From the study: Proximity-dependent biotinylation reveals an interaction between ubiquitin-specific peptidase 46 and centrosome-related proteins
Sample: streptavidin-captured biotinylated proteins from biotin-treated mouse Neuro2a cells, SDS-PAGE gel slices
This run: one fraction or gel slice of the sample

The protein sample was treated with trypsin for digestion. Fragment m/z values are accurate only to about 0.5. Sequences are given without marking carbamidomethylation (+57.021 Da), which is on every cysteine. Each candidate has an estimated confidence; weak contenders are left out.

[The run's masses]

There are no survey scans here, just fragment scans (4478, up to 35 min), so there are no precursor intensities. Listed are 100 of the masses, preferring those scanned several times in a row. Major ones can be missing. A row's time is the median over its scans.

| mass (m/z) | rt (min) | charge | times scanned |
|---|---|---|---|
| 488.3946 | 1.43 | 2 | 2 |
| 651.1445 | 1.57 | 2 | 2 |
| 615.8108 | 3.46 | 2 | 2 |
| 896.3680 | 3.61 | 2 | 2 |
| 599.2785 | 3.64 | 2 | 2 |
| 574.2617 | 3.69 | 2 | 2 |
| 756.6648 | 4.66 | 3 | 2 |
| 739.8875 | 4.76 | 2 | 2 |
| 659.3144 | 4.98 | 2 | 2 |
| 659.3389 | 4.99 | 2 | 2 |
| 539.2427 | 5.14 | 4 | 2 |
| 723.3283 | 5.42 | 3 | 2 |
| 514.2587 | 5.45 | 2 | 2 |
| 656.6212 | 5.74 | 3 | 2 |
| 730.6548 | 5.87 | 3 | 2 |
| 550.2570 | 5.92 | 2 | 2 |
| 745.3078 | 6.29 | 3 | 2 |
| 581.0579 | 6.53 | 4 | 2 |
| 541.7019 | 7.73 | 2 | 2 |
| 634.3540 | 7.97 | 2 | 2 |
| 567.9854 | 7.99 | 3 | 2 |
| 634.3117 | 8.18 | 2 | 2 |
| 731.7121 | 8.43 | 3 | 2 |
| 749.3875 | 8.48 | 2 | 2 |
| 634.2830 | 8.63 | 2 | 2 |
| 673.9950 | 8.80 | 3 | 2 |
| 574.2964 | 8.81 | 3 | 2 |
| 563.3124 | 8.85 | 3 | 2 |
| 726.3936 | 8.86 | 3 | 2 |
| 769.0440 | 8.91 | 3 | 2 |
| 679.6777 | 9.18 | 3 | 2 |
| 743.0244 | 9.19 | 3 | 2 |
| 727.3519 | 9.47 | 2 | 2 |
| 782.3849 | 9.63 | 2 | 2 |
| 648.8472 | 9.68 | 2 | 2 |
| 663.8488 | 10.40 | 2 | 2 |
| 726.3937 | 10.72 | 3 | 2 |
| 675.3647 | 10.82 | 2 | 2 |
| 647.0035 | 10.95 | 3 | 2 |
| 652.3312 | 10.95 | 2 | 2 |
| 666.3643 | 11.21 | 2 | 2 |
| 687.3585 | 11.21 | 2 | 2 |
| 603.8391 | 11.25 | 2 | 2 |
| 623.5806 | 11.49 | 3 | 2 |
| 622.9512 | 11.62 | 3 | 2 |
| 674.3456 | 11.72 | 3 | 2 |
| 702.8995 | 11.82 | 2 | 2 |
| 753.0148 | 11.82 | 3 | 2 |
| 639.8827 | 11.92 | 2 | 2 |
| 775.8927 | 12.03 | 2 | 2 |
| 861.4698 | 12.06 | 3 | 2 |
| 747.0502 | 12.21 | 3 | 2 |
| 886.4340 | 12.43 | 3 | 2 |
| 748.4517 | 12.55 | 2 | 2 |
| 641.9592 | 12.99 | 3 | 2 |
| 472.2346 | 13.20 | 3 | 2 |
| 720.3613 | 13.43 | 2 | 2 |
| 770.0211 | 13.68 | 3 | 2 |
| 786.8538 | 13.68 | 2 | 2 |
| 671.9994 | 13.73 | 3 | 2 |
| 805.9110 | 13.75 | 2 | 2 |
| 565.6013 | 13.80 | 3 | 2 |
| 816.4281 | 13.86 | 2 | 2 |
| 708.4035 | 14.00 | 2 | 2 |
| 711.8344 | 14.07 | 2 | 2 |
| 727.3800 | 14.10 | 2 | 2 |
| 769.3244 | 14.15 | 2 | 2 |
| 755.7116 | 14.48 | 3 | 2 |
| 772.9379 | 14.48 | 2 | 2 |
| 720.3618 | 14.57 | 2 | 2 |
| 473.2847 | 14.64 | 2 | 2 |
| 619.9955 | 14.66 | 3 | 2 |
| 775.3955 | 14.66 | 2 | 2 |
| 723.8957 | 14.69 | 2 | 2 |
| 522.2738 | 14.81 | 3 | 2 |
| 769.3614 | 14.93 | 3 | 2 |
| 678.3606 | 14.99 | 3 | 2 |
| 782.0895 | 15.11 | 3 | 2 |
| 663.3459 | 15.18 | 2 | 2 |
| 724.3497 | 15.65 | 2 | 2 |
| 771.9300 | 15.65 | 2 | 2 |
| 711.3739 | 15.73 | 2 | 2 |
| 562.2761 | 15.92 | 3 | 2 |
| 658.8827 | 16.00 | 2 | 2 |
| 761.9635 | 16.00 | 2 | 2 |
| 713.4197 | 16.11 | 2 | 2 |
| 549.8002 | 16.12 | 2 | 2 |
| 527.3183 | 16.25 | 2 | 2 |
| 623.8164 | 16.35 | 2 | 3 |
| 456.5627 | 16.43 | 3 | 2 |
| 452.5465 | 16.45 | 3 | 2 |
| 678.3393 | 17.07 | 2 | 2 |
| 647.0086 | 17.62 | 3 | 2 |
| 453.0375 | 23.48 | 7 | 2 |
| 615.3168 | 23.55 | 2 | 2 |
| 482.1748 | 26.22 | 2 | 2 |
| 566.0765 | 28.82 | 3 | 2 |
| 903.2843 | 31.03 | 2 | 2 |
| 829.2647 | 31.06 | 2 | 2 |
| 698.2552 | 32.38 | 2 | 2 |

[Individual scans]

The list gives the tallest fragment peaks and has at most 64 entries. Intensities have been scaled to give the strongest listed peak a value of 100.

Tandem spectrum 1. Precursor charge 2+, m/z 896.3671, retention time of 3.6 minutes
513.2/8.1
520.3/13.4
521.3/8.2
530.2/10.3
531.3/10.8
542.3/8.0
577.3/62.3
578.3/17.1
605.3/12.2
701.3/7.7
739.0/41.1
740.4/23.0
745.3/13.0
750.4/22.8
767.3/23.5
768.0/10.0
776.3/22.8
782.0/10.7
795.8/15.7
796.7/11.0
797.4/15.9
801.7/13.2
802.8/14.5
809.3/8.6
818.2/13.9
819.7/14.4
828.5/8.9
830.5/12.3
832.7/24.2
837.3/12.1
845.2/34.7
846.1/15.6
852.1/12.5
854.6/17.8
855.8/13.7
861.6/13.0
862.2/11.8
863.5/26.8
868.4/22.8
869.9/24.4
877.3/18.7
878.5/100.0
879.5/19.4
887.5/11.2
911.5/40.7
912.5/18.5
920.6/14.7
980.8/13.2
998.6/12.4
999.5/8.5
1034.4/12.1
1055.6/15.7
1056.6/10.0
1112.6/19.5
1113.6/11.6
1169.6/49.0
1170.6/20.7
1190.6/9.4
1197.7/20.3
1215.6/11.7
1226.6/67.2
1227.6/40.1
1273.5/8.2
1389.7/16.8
Peak assignments: 1226.6 y16; 577.3 y7; 1169.6 y15; 739.0 y18^2+; 911.5 y11; 1227.6 y16 isotope; 863.5 b12-18; 740.4 y8; 1170.6 y15 isotope; 1112.6 y14; 912.5 y11 isotope; 854.6 y10; 578.3 y7 isotope; 1389.7 y17; 797.4 y9; 1055.6 y13; 520.3 y6; 998.6 y12; 605.3 b8-18; 1034.4 b15-18; 1215.6 b16; 1113.6 y14 isotope; 887.5 precursor-18^2+; 1056.6 y13 isotope; 999.5 y12 isotope
Match: GGSGGSYGGGGSGGGYGGGSGSR - almost certain, 99%
From: Keratin, type I cytoskeletal 9 (KRT9, P35527, Homo sapiens) (or a close relative), a common contaminant

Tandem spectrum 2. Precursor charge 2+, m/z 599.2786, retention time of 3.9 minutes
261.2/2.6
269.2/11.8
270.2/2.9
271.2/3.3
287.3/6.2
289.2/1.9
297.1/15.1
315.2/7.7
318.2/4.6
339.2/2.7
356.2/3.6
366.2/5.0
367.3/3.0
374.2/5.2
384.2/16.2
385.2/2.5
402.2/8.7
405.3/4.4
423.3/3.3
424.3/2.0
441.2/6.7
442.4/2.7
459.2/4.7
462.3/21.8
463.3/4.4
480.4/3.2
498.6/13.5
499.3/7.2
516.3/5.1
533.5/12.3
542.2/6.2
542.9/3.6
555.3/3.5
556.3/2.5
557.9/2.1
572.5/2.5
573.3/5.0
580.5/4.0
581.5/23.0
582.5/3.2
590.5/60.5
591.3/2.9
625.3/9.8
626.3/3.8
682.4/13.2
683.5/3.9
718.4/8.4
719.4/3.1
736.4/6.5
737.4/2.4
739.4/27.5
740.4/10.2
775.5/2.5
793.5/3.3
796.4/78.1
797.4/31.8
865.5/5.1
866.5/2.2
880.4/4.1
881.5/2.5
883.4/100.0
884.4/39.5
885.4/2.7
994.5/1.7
Peak assignments: 883.4 y11; 796.4 y10; 590.5 precursor-18^2+; 884.4 y11 isotope; 797.4 y10 isotope; 739.4 y9; 462.3 y6; 384.2 b5-18; 297.1 b4-18; 682.4 y8; 533.5 y13-18^2+; 740.4 y9 isotope; 625.3 y7; 402.2 b5; 718.4 b9-18; 315.2 b4; 441.2 b6-18; 736.4 b9; 542.2 y13^2+; 287.3 a4; 374.2 a5; 516.3 b7; 573.3 b8; 459.2 b6; 318.2 y4; 405.3 y5; 463.3 y6 isotope; 880.4 b11; 683.5 y8 isotope; 626.3 y7 isotope; 555.3 b8-18; 793.5 b10; 719.4 b9-18 isotope; 261.2 y3; 385.2 b5-18 isotope; 881.5 b11 isotope; 737.4 b9 isotope; 994.5 b13
Match: GGSISGGGYGSGGGK - almost certain, 99%
From: Keratin, type II cytoskeletal 2 epidermal (KRT2, P35908, Homo sapiens) (or a close relative), a common contaminant

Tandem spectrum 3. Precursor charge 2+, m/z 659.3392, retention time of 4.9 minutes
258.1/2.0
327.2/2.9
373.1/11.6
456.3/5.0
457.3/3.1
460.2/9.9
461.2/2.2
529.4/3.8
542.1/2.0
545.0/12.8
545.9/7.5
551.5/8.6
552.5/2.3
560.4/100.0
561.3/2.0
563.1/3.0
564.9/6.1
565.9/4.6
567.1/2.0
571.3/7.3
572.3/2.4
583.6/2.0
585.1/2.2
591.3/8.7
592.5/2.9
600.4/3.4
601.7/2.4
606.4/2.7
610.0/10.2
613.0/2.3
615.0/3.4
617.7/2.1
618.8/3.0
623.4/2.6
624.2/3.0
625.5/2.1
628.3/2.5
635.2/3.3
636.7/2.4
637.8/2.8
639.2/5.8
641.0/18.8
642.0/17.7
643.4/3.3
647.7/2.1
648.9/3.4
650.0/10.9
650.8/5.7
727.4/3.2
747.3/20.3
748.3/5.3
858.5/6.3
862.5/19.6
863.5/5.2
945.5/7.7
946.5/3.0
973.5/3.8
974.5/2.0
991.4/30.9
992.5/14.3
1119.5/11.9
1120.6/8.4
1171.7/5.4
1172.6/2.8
Peak assignments: 560.4 y10^2+; 991.4 y9; 747.3 y7; 862.5 y8; 992.5 y9 isotope; 1119.5 y10; 373.1 y3; 610.0 y11^2+; 460.2 y4; 591.3 y5; 551.5 y10-18^2+; 1120.6 y10 isotope; 945.5 b9; 571.3 b5; 858.5 b8; 1171.7 b11; 748.3 y7 isotope; 863.5 y8 isotope; 456.3 b4; 973.5 y9-18; 727.4 b7; 946.5 b9 isotope; 327.2 b3; 592.5 y5 isotope; 1172.6 b11 isotope; 628.3 b6; 572.3 b5 isotope; 461.2 y4 isotope; 974.5 y9-18 isotope; 258.1 y2-18
Match: VVKEDGVMSPEK - almost certain, 99%
From: Reticulon-4 (Rtn4, Q99P72)

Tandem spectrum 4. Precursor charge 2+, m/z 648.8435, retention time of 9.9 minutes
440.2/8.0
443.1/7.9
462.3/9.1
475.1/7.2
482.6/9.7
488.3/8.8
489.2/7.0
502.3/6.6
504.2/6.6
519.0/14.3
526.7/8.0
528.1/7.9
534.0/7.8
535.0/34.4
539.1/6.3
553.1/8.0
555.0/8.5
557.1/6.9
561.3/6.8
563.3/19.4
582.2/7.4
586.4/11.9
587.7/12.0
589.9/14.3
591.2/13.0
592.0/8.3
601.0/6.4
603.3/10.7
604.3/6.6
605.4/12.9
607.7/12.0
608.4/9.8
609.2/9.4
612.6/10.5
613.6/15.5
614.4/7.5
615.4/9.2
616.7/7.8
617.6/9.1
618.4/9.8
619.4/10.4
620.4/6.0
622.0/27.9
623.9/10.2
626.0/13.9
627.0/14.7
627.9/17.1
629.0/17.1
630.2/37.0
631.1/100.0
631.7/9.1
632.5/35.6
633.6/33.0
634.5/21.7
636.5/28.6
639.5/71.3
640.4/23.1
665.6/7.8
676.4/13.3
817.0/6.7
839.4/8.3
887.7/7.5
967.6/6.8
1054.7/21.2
Peak assignments: 639.5 precursor-18^2+; 1054.7 y9; 563.3 y5; 676.4 y6; 603.3 b5-18; 462.3 y4; 839.4 y7; 440.2 b4-18; 967.6 y8
Match: LESQYLTSSLR - almost certain, 99%
From: Phosphatidylinositol-3,5-bisphosphate 3-phosphatase MTMR3 (Mtmr3, Q8K296)

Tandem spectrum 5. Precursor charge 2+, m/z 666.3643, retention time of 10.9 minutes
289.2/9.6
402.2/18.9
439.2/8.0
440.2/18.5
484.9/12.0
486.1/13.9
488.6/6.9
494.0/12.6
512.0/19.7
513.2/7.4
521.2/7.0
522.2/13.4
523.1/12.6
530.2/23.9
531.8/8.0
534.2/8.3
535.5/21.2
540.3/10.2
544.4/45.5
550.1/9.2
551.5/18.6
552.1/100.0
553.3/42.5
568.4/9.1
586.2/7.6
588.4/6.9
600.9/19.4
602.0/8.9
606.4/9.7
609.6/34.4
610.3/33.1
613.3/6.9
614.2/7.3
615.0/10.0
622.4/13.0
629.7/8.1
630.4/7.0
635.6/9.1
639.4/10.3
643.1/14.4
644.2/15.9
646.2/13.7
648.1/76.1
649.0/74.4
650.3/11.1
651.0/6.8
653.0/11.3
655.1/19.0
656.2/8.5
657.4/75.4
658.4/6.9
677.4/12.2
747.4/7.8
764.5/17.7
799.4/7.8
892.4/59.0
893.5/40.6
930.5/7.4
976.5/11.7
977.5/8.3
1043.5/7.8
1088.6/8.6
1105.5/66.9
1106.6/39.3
Peak assignments: 552.1 y4; 657.4 precursor-18^2+; 1105.5 y9; 892.4 y7; 553.3 y4 isotope; 1106.6 y9 isotope; 609.6 y10^2+; 440.2 b4; 439.2 y3
Match: ILNVPQDLYEK - highly likely, 90%
From: Acetyl-CoA carboxylase 1 (Acaca, Q5SWU9)

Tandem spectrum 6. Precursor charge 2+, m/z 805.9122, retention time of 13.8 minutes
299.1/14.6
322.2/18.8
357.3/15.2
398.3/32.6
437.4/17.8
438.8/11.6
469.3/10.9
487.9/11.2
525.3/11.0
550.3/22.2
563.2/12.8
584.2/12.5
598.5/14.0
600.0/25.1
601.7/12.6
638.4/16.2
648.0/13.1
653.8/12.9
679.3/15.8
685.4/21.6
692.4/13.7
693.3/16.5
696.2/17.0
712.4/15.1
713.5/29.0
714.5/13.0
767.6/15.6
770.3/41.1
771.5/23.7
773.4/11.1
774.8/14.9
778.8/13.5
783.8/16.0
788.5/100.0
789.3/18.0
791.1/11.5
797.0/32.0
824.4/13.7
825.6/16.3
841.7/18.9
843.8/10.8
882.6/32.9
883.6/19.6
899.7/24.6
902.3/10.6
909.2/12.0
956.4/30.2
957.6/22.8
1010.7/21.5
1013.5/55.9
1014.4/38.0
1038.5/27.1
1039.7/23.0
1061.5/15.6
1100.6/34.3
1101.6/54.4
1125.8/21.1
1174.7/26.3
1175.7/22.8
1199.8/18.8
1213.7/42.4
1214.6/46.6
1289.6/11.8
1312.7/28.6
Peak assignments: 1013.5 y9; 1213.7 y11; 770.3 y6; 1014.4 y9 isotope; 1100.6 y10; 398.3 b4; 797.0 precursor-18^2+; 956.4 y8; 713.5 y5 or y13^2+; 1312.7 y12; 1174.7 b12; 1175.7 b12 isotope; 957.6 y8 isotope; 550.3 y4; 322.2 y2; 437.4 y3; 638.4 b7-17; 1061.5 b11; 712.4 b8; 299.1 b3; 598.5 b6; 824.4 b9-17; 1289.6 b13
Match: NALVLSGGEGYIDFR - almost certain, 99%
From: C-Jun-amino-terminal kinase-interacting protein 3 (Mapk8ip3, Q9ESN9)

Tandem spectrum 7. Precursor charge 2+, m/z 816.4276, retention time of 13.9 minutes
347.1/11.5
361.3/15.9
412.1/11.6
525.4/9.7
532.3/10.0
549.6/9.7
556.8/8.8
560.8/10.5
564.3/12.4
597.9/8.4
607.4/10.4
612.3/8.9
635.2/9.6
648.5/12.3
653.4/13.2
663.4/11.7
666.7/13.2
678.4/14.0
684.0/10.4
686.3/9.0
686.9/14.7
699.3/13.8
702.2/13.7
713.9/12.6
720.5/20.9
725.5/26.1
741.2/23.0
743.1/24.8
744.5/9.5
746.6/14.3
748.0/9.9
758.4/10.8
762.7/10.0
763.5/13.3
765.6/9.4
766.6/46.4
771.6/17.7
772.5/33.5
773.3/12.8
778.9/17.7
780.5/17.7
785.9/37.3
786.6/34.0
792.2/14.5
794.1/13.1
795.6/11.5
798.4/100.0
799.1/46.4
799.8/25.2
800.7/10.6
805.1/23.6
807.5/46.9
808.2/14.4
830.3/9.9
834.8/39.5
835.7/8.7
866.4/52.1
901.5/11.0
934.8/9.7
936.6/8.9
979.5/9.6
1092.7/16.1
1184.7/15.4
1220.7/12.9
Peak assignments: 866.4 y9; 807.5 precursor-18^2+; 766.6 b7; 1092.7 y11; 361.3 y4; 1184.7 b11; 678.4 y7; 653.4 b6; 1220.7 y12; 979.5 y10; 936.6 b9-18
Match: IQVAQLLSTTESPASS - almost certain, 99%
From: Acetyl-CoA carboxylase 2 (Acacb, E9Q4Z2)

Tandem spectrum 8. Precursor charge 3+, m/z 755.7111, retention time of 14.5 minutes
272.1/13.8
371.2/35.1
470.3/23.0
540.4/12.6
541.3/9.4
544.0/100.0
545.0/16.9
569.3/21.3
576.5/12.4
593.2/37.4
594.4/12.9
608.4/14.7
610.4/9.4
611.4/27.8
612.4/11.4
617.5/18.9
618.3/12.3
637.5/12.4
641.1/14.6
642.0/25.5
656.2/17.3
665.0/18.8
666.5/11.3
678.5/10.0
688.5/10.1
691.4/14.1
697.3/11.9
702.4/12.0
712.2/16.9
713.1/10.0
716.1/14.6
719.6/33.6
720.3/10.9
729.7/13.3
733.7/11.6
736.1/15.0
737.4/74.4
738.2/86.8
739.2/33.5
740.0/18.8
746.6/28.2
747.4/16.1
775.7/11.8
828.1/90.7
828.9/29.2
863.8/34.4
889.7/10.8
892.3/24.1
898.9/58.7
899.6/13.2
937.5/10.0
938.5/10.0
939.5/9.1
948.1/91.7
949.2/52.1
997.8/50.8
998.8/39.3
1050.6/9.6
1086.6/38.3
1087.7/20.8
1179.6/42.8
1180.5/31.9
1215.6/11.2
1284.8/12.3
Peak assignments: 544.0 y9^2+; 948.1 b17^2+; 828.1 y14^2+; 898.9 y16^2+ or b16^2+; 997.8 b18^2+; 1179.6 b11; 1086.6 y9; 371.2 y3; 863.8 y15^2+; 1180.5 b11 isotope; 611.4 b6; 470.3 y4; 1087.7 y9 isotope; 617.5 y5; 665.0 y11^2+; 608.4 y10^2+; 272.1 y2; 540.4 b5; 612.4 b6 isotope; 1215.6 y10; 937.5 b9; 1050.6 b10
Match: TGYFAAPTQLEPEDQFVVPR - almost certain, 99%
From: PH domain leucine-rich repeat-containing protein phosphatase 2 (Phlpp2, Q8BXA7)

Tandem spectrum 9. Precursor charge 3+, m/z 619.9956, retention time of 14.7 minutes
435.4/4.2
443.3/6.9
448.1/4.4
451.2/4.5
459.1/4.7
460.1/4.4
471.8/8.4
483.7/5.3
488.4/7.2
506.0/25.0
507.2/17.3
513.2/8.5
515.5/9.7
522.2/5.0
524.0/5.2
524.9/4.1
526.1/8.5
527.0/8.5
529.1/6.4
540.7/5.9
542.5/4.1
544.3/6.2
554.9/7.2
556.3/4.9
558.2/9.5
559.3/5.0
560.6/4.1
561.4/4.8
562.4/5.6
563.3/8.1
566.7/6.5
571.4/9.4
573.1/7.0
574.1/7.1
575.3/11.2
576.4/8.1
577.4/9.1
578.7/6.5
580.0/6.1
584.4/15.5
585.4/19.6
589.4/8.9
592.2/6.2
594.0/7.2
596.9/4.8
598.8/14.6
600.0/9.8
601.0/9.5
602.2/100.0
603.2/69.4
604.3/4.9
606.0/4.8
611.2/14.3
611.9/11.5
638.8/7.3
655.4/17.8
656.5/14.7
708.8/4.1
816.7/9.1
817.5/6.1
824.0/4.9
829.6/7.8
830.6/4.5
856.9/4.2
Peak assignments: 602.2 b10^2+; 655.4 y6; 515.5 y9^2+; 558.2 y5; 471.8 b8^2+; 488.4 b4; 443.3 y4
Match: DKFPEVIINFPDPAQK - highly likely, 95%
From: Vigilin (Hdlbp, Q8VDJ3)

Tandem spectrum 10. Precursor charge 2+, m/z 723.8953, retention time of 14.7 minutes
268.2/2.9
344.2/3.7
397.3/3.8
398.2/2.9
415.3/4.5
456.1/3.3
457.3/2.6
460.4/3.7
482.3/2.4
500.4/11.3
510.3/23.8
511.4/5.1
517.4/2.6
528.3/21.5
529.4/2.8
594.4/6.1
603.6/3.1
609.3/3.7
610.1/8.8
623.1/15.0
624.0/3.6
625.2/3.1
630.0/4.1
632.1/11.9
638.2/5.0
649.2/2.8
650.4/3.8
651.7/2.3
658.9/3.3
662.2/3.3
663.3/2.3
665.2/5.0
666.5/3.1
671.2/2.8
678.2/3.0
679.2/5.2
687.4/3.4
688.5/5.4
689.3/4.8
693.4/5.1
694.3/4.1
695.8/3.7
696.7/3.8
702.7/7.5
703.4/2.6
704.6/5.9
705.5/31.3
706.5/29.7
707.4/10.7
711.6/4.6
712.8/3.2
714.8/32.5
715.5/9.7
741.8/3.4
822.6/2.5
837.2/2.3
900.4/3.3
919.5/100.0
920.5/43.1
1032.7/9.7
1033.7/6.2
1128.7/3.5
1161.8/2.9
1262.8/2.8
Peak assignments: 919.5 y8; 920.5 y8 isotope; 714.8 precursor-18^2+; 510.3 b5-18; 528.3 b5; 623.1 y11-18^2+; 632.1 y11^2+; 500.4 a5; 1032.7 y9; 1033.7 y9 isotope; 594.4 y5; 511.4 b5-18 isotope; 415.3 b4; 397.3 b4-18; 1128.7 b10; 268.2 b3-18; 529.4 b5 isotope; 1262.8 y11; 822.6 y7
Match: LATELPDLFQTAK - almost certain, 99%
From: Tight junction protein 2 (Tjp2, Q9Z0U1)

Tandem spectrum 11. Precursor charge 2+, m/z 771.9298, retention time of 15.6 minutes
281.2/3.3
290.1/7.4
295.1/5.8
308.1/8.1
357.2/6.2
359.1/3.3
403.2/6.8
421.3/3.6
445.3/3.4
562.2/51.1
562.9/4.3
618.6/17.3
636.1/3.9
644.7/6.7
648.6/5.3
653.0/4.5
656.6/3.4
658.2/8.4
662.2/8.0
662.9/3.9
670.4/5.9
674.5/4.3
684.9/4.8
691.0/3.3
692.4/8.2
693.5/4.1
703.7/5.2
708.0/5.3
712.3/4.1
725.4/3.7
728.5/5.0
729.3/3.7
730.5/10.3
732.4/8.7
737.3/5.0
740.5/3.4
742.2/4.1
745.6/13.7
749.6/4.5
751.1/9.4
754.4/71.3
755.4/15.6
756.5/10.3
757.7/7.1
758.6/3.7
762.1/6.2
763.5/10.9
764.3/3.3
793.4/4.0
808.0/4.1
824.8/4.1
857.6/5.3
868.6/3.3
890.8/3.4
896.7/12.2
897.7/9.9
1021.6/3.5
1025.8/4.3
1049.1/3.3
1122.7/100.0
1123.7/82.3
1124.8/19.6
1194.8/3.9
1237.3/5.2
Peak assignments: 1122.7 y10; 1123.7 y10 isotope; 562.2 y10^2+; 618.6 y11^2+; 896.7 y8; 308.1 b3; 290.1 b3-18; 403.2 b4-18; 857.6 b8; 1194.8 b11-17; 421.3 b4; 445.3 y4
Match: GYSLPEPIQLLNAK - almost certain, 99%
From: Bifunctional ligase/repressor BirA (birA, P06709, Escherichia coli), a common contaminant

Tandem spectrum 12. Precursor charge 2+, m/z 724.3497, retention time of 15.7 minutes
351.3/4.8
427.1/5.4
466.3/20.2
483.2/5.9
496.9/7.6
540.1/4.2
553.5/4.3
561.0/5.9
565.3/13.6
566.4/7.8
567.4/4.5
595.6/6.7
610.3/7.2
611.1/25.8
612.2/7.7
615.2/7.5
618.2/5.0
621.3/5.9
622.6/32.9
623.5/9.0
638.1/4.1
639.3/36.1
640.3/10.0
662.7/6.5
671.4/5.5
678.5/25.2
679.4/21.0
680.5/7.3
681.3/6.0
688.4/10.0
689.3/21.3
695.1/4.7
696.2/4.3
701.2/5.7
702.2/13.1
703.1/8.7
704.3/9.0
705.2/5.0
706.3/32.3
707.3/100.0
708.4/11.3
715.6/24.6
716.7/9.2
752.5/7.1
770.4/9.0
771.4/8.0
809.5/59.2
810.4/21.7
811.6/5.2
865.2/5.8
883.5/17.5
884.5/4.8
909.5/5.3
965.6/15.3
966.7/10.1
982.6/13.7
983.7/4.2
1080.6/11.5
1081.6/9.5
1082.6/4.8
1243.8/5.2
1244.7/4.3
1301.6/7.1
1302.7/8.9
Peak assignments: 809.5 y7; 639.3 b6; 622.6 y11^2+; 678.5 y6; 715.6 precursor-18^2+; 810.4 y7 isotope; 466.3 y4; 883.5 b8; 965.6 y9; 982.6 b9; 565.3 y5; 1080.6 y10; 966.7 y9 isotope; 640.3 b6 isotope; 1081.6 y10 isotope; 770.4 b7; 1301.6 b12; 483.2 b4; 621.3 b6-18; 1243.8 y11; 351.3 y3; 884.5 b8 isotope; 1244.7 y11 isotope; 983.7 b9 isotope; 540.1 b5
Match: GFYDGVMLVDGFK - almost certain, 99%
From: Leucine--tRNA ligase, cytoplasmic (Lars1, Q8BMJ2)

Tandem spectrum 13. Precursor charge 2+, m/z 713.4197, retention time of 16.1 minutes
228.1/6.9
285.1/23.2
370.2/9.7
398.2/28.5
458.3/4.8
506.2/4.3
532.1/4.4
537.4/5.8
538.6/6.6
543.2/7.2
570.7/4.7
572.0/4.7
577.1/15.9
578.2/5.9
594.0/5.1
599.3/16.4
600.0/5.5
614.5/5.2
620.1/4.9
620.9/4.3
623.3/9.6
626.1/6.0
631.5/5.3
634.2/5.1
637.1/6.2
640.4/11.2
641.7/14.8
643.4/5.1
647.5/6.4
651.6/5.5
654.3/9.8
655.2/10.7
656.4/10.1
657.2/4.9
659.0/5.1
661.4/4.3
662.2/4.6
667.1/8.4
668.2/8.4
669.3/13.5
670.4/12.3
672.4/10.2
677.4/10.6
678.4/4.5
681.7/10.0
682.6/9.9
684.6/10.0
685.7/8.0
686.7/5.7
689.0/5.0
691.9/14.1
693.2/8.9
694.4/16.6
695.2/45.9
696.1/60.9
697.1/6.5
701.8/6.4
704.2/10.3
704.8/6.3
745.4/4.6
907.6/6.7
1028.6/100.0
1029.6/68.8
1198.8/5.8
Peak assignments: 1028.6 y10; 1029.6 y10 isotope; 398.2 b4; 285.1 b3; 577.1 b6-17; 704.2 precursor-18^2+; 370.2 a4; 228.1 b2; 907.6 b9; 578.2 b6-17 isotope; 1198.8 y12
Match: NLGIPVITVLGDSK - highly likely, 90%
From: Cytoskeleton-associated protein 5 (Ckap5, A2AGT5)

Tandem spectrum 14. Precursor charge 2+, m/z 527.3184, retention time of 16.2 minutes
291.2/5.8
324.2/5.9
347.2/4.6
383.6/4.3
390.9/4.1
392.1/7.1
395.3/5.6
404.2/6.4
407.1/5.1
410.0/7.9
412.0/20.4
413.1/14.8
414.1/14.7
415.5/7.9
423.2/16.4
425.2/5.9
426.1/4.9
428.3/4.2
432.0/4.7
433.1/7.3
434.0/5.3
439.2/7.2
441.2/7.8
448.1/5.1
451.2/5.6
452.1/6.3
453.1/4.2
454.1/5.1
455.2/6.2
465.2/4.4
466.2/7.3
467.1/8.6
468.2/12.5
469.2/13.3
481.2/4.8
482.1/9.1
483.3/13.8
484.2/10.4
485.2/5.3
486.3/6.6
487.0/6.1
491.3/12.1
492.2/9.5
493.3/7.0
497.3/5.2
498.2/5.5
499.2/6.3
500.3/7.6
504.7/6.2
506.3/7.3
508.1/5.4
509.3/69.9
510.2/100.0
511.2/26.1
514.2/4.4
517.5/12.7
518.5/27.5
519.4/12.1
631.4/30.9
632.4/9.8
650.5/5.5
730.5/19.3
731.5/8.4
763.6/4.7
Peak assignments: 631.4 y6; 518.5 precursor-18^2+; 730.5 y7; 423.2 b4; 517.5 y5; 731.5 y7 isotope; 404.2 y4; 324.2 b3; 291.2 y3; 395.3 a4; 650.5 b6; 763.6 b7
Match: [Gln->pyro-Glu]-QIVVNLLGSK - almost certain, 99%
From: Synaptojanin-1 (Synj1, Q8CHC4)

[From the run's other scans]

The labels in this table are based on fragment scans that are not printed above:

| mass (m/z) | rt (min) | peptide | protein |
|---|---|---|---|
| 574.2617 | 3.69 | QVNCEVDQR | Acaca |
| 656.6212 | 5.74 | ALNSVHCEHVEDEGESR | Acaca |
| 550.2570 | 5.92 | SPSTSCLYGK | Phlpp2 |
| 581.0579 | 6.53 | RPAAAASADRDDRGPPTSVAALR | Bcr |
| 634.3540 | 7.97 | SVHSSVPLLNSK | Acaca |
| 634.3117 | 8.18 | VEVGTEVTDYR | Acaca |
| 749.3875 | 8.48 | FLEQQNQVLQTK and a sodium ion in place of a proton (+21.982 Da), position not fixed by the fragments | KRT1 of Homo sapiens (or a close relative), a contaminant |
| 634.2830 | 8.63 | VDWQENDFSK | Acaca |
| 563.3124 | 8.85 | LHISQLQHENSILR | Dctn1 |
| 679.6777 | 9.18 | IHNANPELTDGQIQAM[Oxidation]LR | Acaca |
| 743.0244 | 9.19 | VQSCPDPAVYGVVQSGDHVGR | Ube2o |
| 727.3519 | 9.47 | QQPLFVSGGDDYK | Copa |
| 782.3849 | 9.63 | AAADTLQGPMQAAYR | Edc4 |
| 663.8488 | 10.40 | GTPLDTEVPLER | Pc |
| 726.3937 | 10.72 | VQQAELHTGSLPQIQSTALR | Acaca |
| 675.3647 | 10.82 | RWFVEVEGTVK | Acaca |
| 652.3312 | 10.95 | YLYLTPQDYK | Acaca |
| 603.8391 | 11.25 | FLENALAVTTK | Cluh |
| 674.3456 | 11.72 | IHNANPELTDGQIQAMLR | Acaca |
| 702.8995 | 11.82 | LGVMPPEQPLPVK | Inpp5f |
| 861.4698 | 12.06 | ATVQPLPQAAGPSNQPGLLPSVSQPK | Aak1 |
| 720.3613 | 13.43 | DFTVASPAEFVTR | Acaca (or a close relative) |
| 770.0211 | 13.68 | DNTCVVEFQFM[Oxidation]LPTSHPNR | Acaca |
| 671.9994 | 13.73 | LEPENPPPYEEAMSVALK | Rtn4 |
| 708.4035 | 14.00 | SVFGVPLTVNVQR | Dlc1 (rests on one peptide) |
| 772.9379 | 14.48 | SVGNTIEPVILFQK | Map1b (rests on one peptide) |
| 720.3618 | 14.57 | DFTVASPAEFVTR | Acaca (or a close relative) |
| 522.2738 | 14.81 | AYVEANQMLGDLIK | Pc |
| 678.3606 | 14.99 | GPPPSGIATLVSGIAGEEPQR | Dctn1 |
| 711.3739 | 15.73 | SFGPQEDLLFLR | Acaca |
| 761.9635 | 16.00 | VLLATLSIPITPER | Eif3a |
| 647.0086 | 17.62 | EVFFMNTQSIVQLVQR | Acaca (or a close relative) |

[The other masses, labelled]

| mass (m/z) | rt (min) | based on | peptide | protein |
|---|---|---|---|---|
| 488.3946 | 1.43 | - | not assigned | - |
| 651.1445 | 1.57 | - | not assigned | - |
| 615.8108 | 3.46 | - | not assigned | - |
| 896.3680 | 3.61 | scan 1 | GGSGGSYGGGGSGGGYGGGSGSR | KRT9 of Homo sapiens (or a close relative), a contaminant |
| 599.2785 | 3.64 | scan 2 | GGSISGGGYGSGGGK | KRT2 of Homo sapiens (or a close relative), a contaminant |
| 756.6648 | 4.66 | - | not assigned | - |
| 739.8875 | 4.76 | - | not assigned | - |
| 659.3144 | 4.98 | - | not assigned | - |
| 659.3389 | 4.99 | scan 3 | VVKEDGVMSPEK | Rtn4 |
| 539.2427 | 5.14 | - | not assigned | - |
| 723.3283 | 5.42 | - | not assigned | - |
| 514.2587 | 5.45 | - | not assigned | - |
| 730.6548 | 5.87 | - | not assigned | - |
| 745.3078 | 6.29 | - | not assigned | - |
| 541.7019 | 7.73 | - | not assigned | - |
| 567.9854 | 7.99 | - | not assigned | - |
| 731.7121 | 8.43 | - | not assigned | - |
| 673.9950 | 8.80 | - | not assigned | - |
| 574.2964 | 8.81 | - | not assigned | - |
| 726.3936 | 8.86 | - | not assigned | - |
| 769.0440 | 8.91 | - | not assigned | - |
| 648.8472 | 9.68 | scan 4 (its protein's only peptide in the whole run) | LESQYLTSSLR | Mtmr3 (rests on one peptide) |
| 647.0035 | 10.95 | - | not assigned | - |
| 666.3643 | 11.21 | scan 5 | ILNVPQDLYEK | Acaca |
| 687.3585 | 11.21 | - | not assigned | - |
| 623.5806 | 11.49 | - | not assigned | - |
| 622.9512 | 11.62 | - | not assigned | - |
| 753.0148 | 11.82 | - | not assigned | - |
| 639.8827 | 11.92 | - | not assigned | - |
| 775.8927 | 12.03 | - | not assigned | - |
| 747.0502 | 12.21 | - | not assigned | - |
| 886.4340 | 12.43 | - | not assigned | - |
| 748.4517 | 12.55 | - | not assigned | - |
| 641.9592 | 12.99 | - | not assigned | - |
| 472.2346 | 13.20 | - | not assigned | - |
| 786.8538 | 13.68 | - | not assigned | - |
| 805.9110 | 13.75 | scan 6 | NALVLSGGEGYIDFR | Mapk8ip3 |
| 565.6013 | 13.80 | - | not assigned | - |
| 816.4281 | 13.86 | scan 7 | IQVAQLLSTTESPASS | Acacb |
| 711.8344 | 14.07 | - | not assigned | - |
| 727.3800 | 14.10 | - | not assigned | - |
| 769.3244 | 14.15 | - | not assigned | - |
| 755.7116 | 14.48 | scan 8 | TGYFAAPTQLEPEDQFVVPR | Phlpp2 |
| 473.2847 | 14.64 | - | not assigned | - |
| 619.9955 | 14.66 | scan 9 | DKFPEVIINFPDPAQK | Hdlbp |
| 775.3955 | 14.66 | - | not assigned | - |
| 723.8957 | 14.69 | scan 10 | LATELPDLFQTAK | Tjp2 |
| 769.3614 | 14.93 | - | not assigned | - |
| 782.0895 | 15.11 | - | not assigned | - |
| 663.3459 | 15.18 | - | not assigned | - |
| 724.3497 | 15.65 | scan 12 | GFYDGVMLVDGFK | Lars1 |
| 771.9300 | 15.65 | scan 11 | GYSLPEPIQLLNAK | birA of Escherichia coli, a contaminant |
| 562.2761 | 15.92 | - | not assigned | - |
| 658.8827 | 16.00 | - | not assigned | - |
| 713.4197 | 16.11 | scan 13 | NLGIPVITVLGDSK | Ckap5 |
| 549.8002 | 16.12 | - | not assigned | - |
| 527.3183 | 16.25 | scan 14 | [Gln->pyro-Glu]-QIVVNLLGSK | Synj1 |
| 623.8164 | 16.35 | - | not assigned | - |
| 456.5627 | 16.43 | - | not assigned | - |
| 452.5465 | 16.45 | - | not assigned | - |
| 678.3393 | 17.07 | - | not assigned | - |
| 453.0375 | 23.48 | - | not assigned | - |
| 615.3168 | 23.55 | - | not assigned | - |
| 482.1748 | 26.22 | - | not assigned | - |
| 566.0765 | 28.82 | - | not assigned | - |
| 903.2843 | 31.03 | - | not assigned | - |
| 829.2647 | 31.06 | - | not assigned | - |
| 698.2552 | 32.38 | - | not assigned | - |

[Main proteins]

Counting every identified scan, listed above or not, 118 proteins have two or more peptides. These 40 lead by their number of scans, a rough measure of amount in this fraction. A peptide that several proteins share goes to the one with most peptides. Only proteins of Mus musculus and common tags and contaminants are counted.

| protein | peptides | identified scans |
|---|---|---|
| Acetyl-CoA carboxylase 1 (Acaca, Q5SWU9) | 139 | 254 |
| Pyruvate carboxylase, mitochondrial (Pc, Q05920) | 54 | 76 |
| Keratin, type II cytoskeletal 1 (KRT1, P04264, Homo sapiens), a common contaminant | 35 | 49 |
| Keratin, type I cytoskeletal 10 (KRT10, P13645, Homo sapiens), a common contaminant | 30 | 43 |
| Keratin, type II cytoskeletal 2 epidermal (KRT2, P35908, Homo sapiens), a common contaminant | 35 | 41 |
| Dynactin subunit 1 (Dctn1, O08788) | 32 | 37 |
| Coatomer subunit alpha (Copa, Q8CIE6) | 30 | 33 |
| Reticulon-4 (Rtn4, Q99P72) | 23 | 30 |
| GRB10-interacting GYF protein 2 (Gigyf2, Q6Y7W8) | 26 | 27 |
| Phosphatidylinositide phosphatase SAC2 (Inpp5f, Q8CDA1) | 22 | 25 |
| Bifunctional glutamate/proline--tRNA ligase (Eprs1, Q8CGC7) | 23 | 23 |
| Protein WWC2 (Wwc2, Q6NXJ0) | 20 | 23 |
| Trypsin (P00761, Sus scrofa), a common contaminant | 10 | 23 |
| Breakpoint cluster region protein (Bcr, Q6PAJ1) | 21 | 21 |
| Isoleucine--tRNA ligase, cytoplasmic (Iars1, Q8BU30) | 21 | 21 |
| Leucine--tRNA ligase, cytoplasmic (Lars1, Q8BMJ2) | 18 | 21 |
| PH domain leucine-rich repeat-containing protein phosphatase 2 (Phlpp2, Q8BXA7) | 17 | 19 |
| Vigilin (Hdlbp, Q8VDJ3) | 17 | 17 |
| Deubiquitinating protein VCPIP1 (Vcpip1, Q8CDG3) | 14 | 15 |
| Keratin, type I cytoskeletal 9 (KRT9, P35527, Homo sapiens), a common contaminant | 12 | 15 |
| Regulator of nonsense transcripts 1 (Upf1, Q9EPU0) | 14 | 14 |
| Ubiquitin-associated protein 2-like (Ubap2l, Q80X50) | 12 | 12 |
| Protein deacetylase HDAC6 (Hdac6, Q9Z2V5) | 11 | 12 |
| Ataxin-2-like protein (Atxn2l, Q7TQH0) | 11 | 11 |
| Ubiquitin carboxyl-terminal hydrolase 47 (Usp47, Q8BY87) | 10 | 10 |
| C-Jun-amino-terminal kinase-interacting protein 3 (Mapk8ip3, Q9ESN9) | 8 | 9 |
| Eukaryotic translation initiation factor 2-alpha kinase 3 (Eif2ak3, Q9Z2B5) | 8 | 8 |
| La-related protein 1 (Larp1, Q6ZQ58) | 8 | 8 |
| Splicing factor 3B subunit 3 (Sf3b3, Q921M3) | 7 | 8 |
| Cyclin-G-associated kinase (Gak, Q99KY4) | 7 | 7 |
| Cytoplasmic FMR1-interacting protein 1 (Cyfip1, Q7TMB8) | 7 | 7 |
| Hypoxia up-regulated protein 1 (Hyou1, Q9JKR6) | 7 | 7 |
| WD repeat and HMG-box DNA-binding protein 1 (Wdhd1, P59328) | 7 | 7 |
| Diacylglycerol kinase eta (Dgkh, D3YXJ0) | 6 | 7 |
| AP2-associated protein kinase 1 (Aak1, Q3UHJ0) | 6 | 7 |
| PH domain leucine-rich repeat-containing protein phosphatase 1 (Phlpp1, Q8CHE4) | 6 | 7 |
| Traf2 and NCK-interacting protein kinase (Tnik, P83510) | 6 | 6 |
| Structural maintenance of chromosomes protein 4 (Smc4, Q8CG47) | 6 | 6 |
| Ubiquitin-associated protein 2 (Ubap2, Q91VX2) | 6 | 6 |
| Enhancer of mRNA-decapping protein 4 (Edc4, Q3UJB9) | 6 | 6 |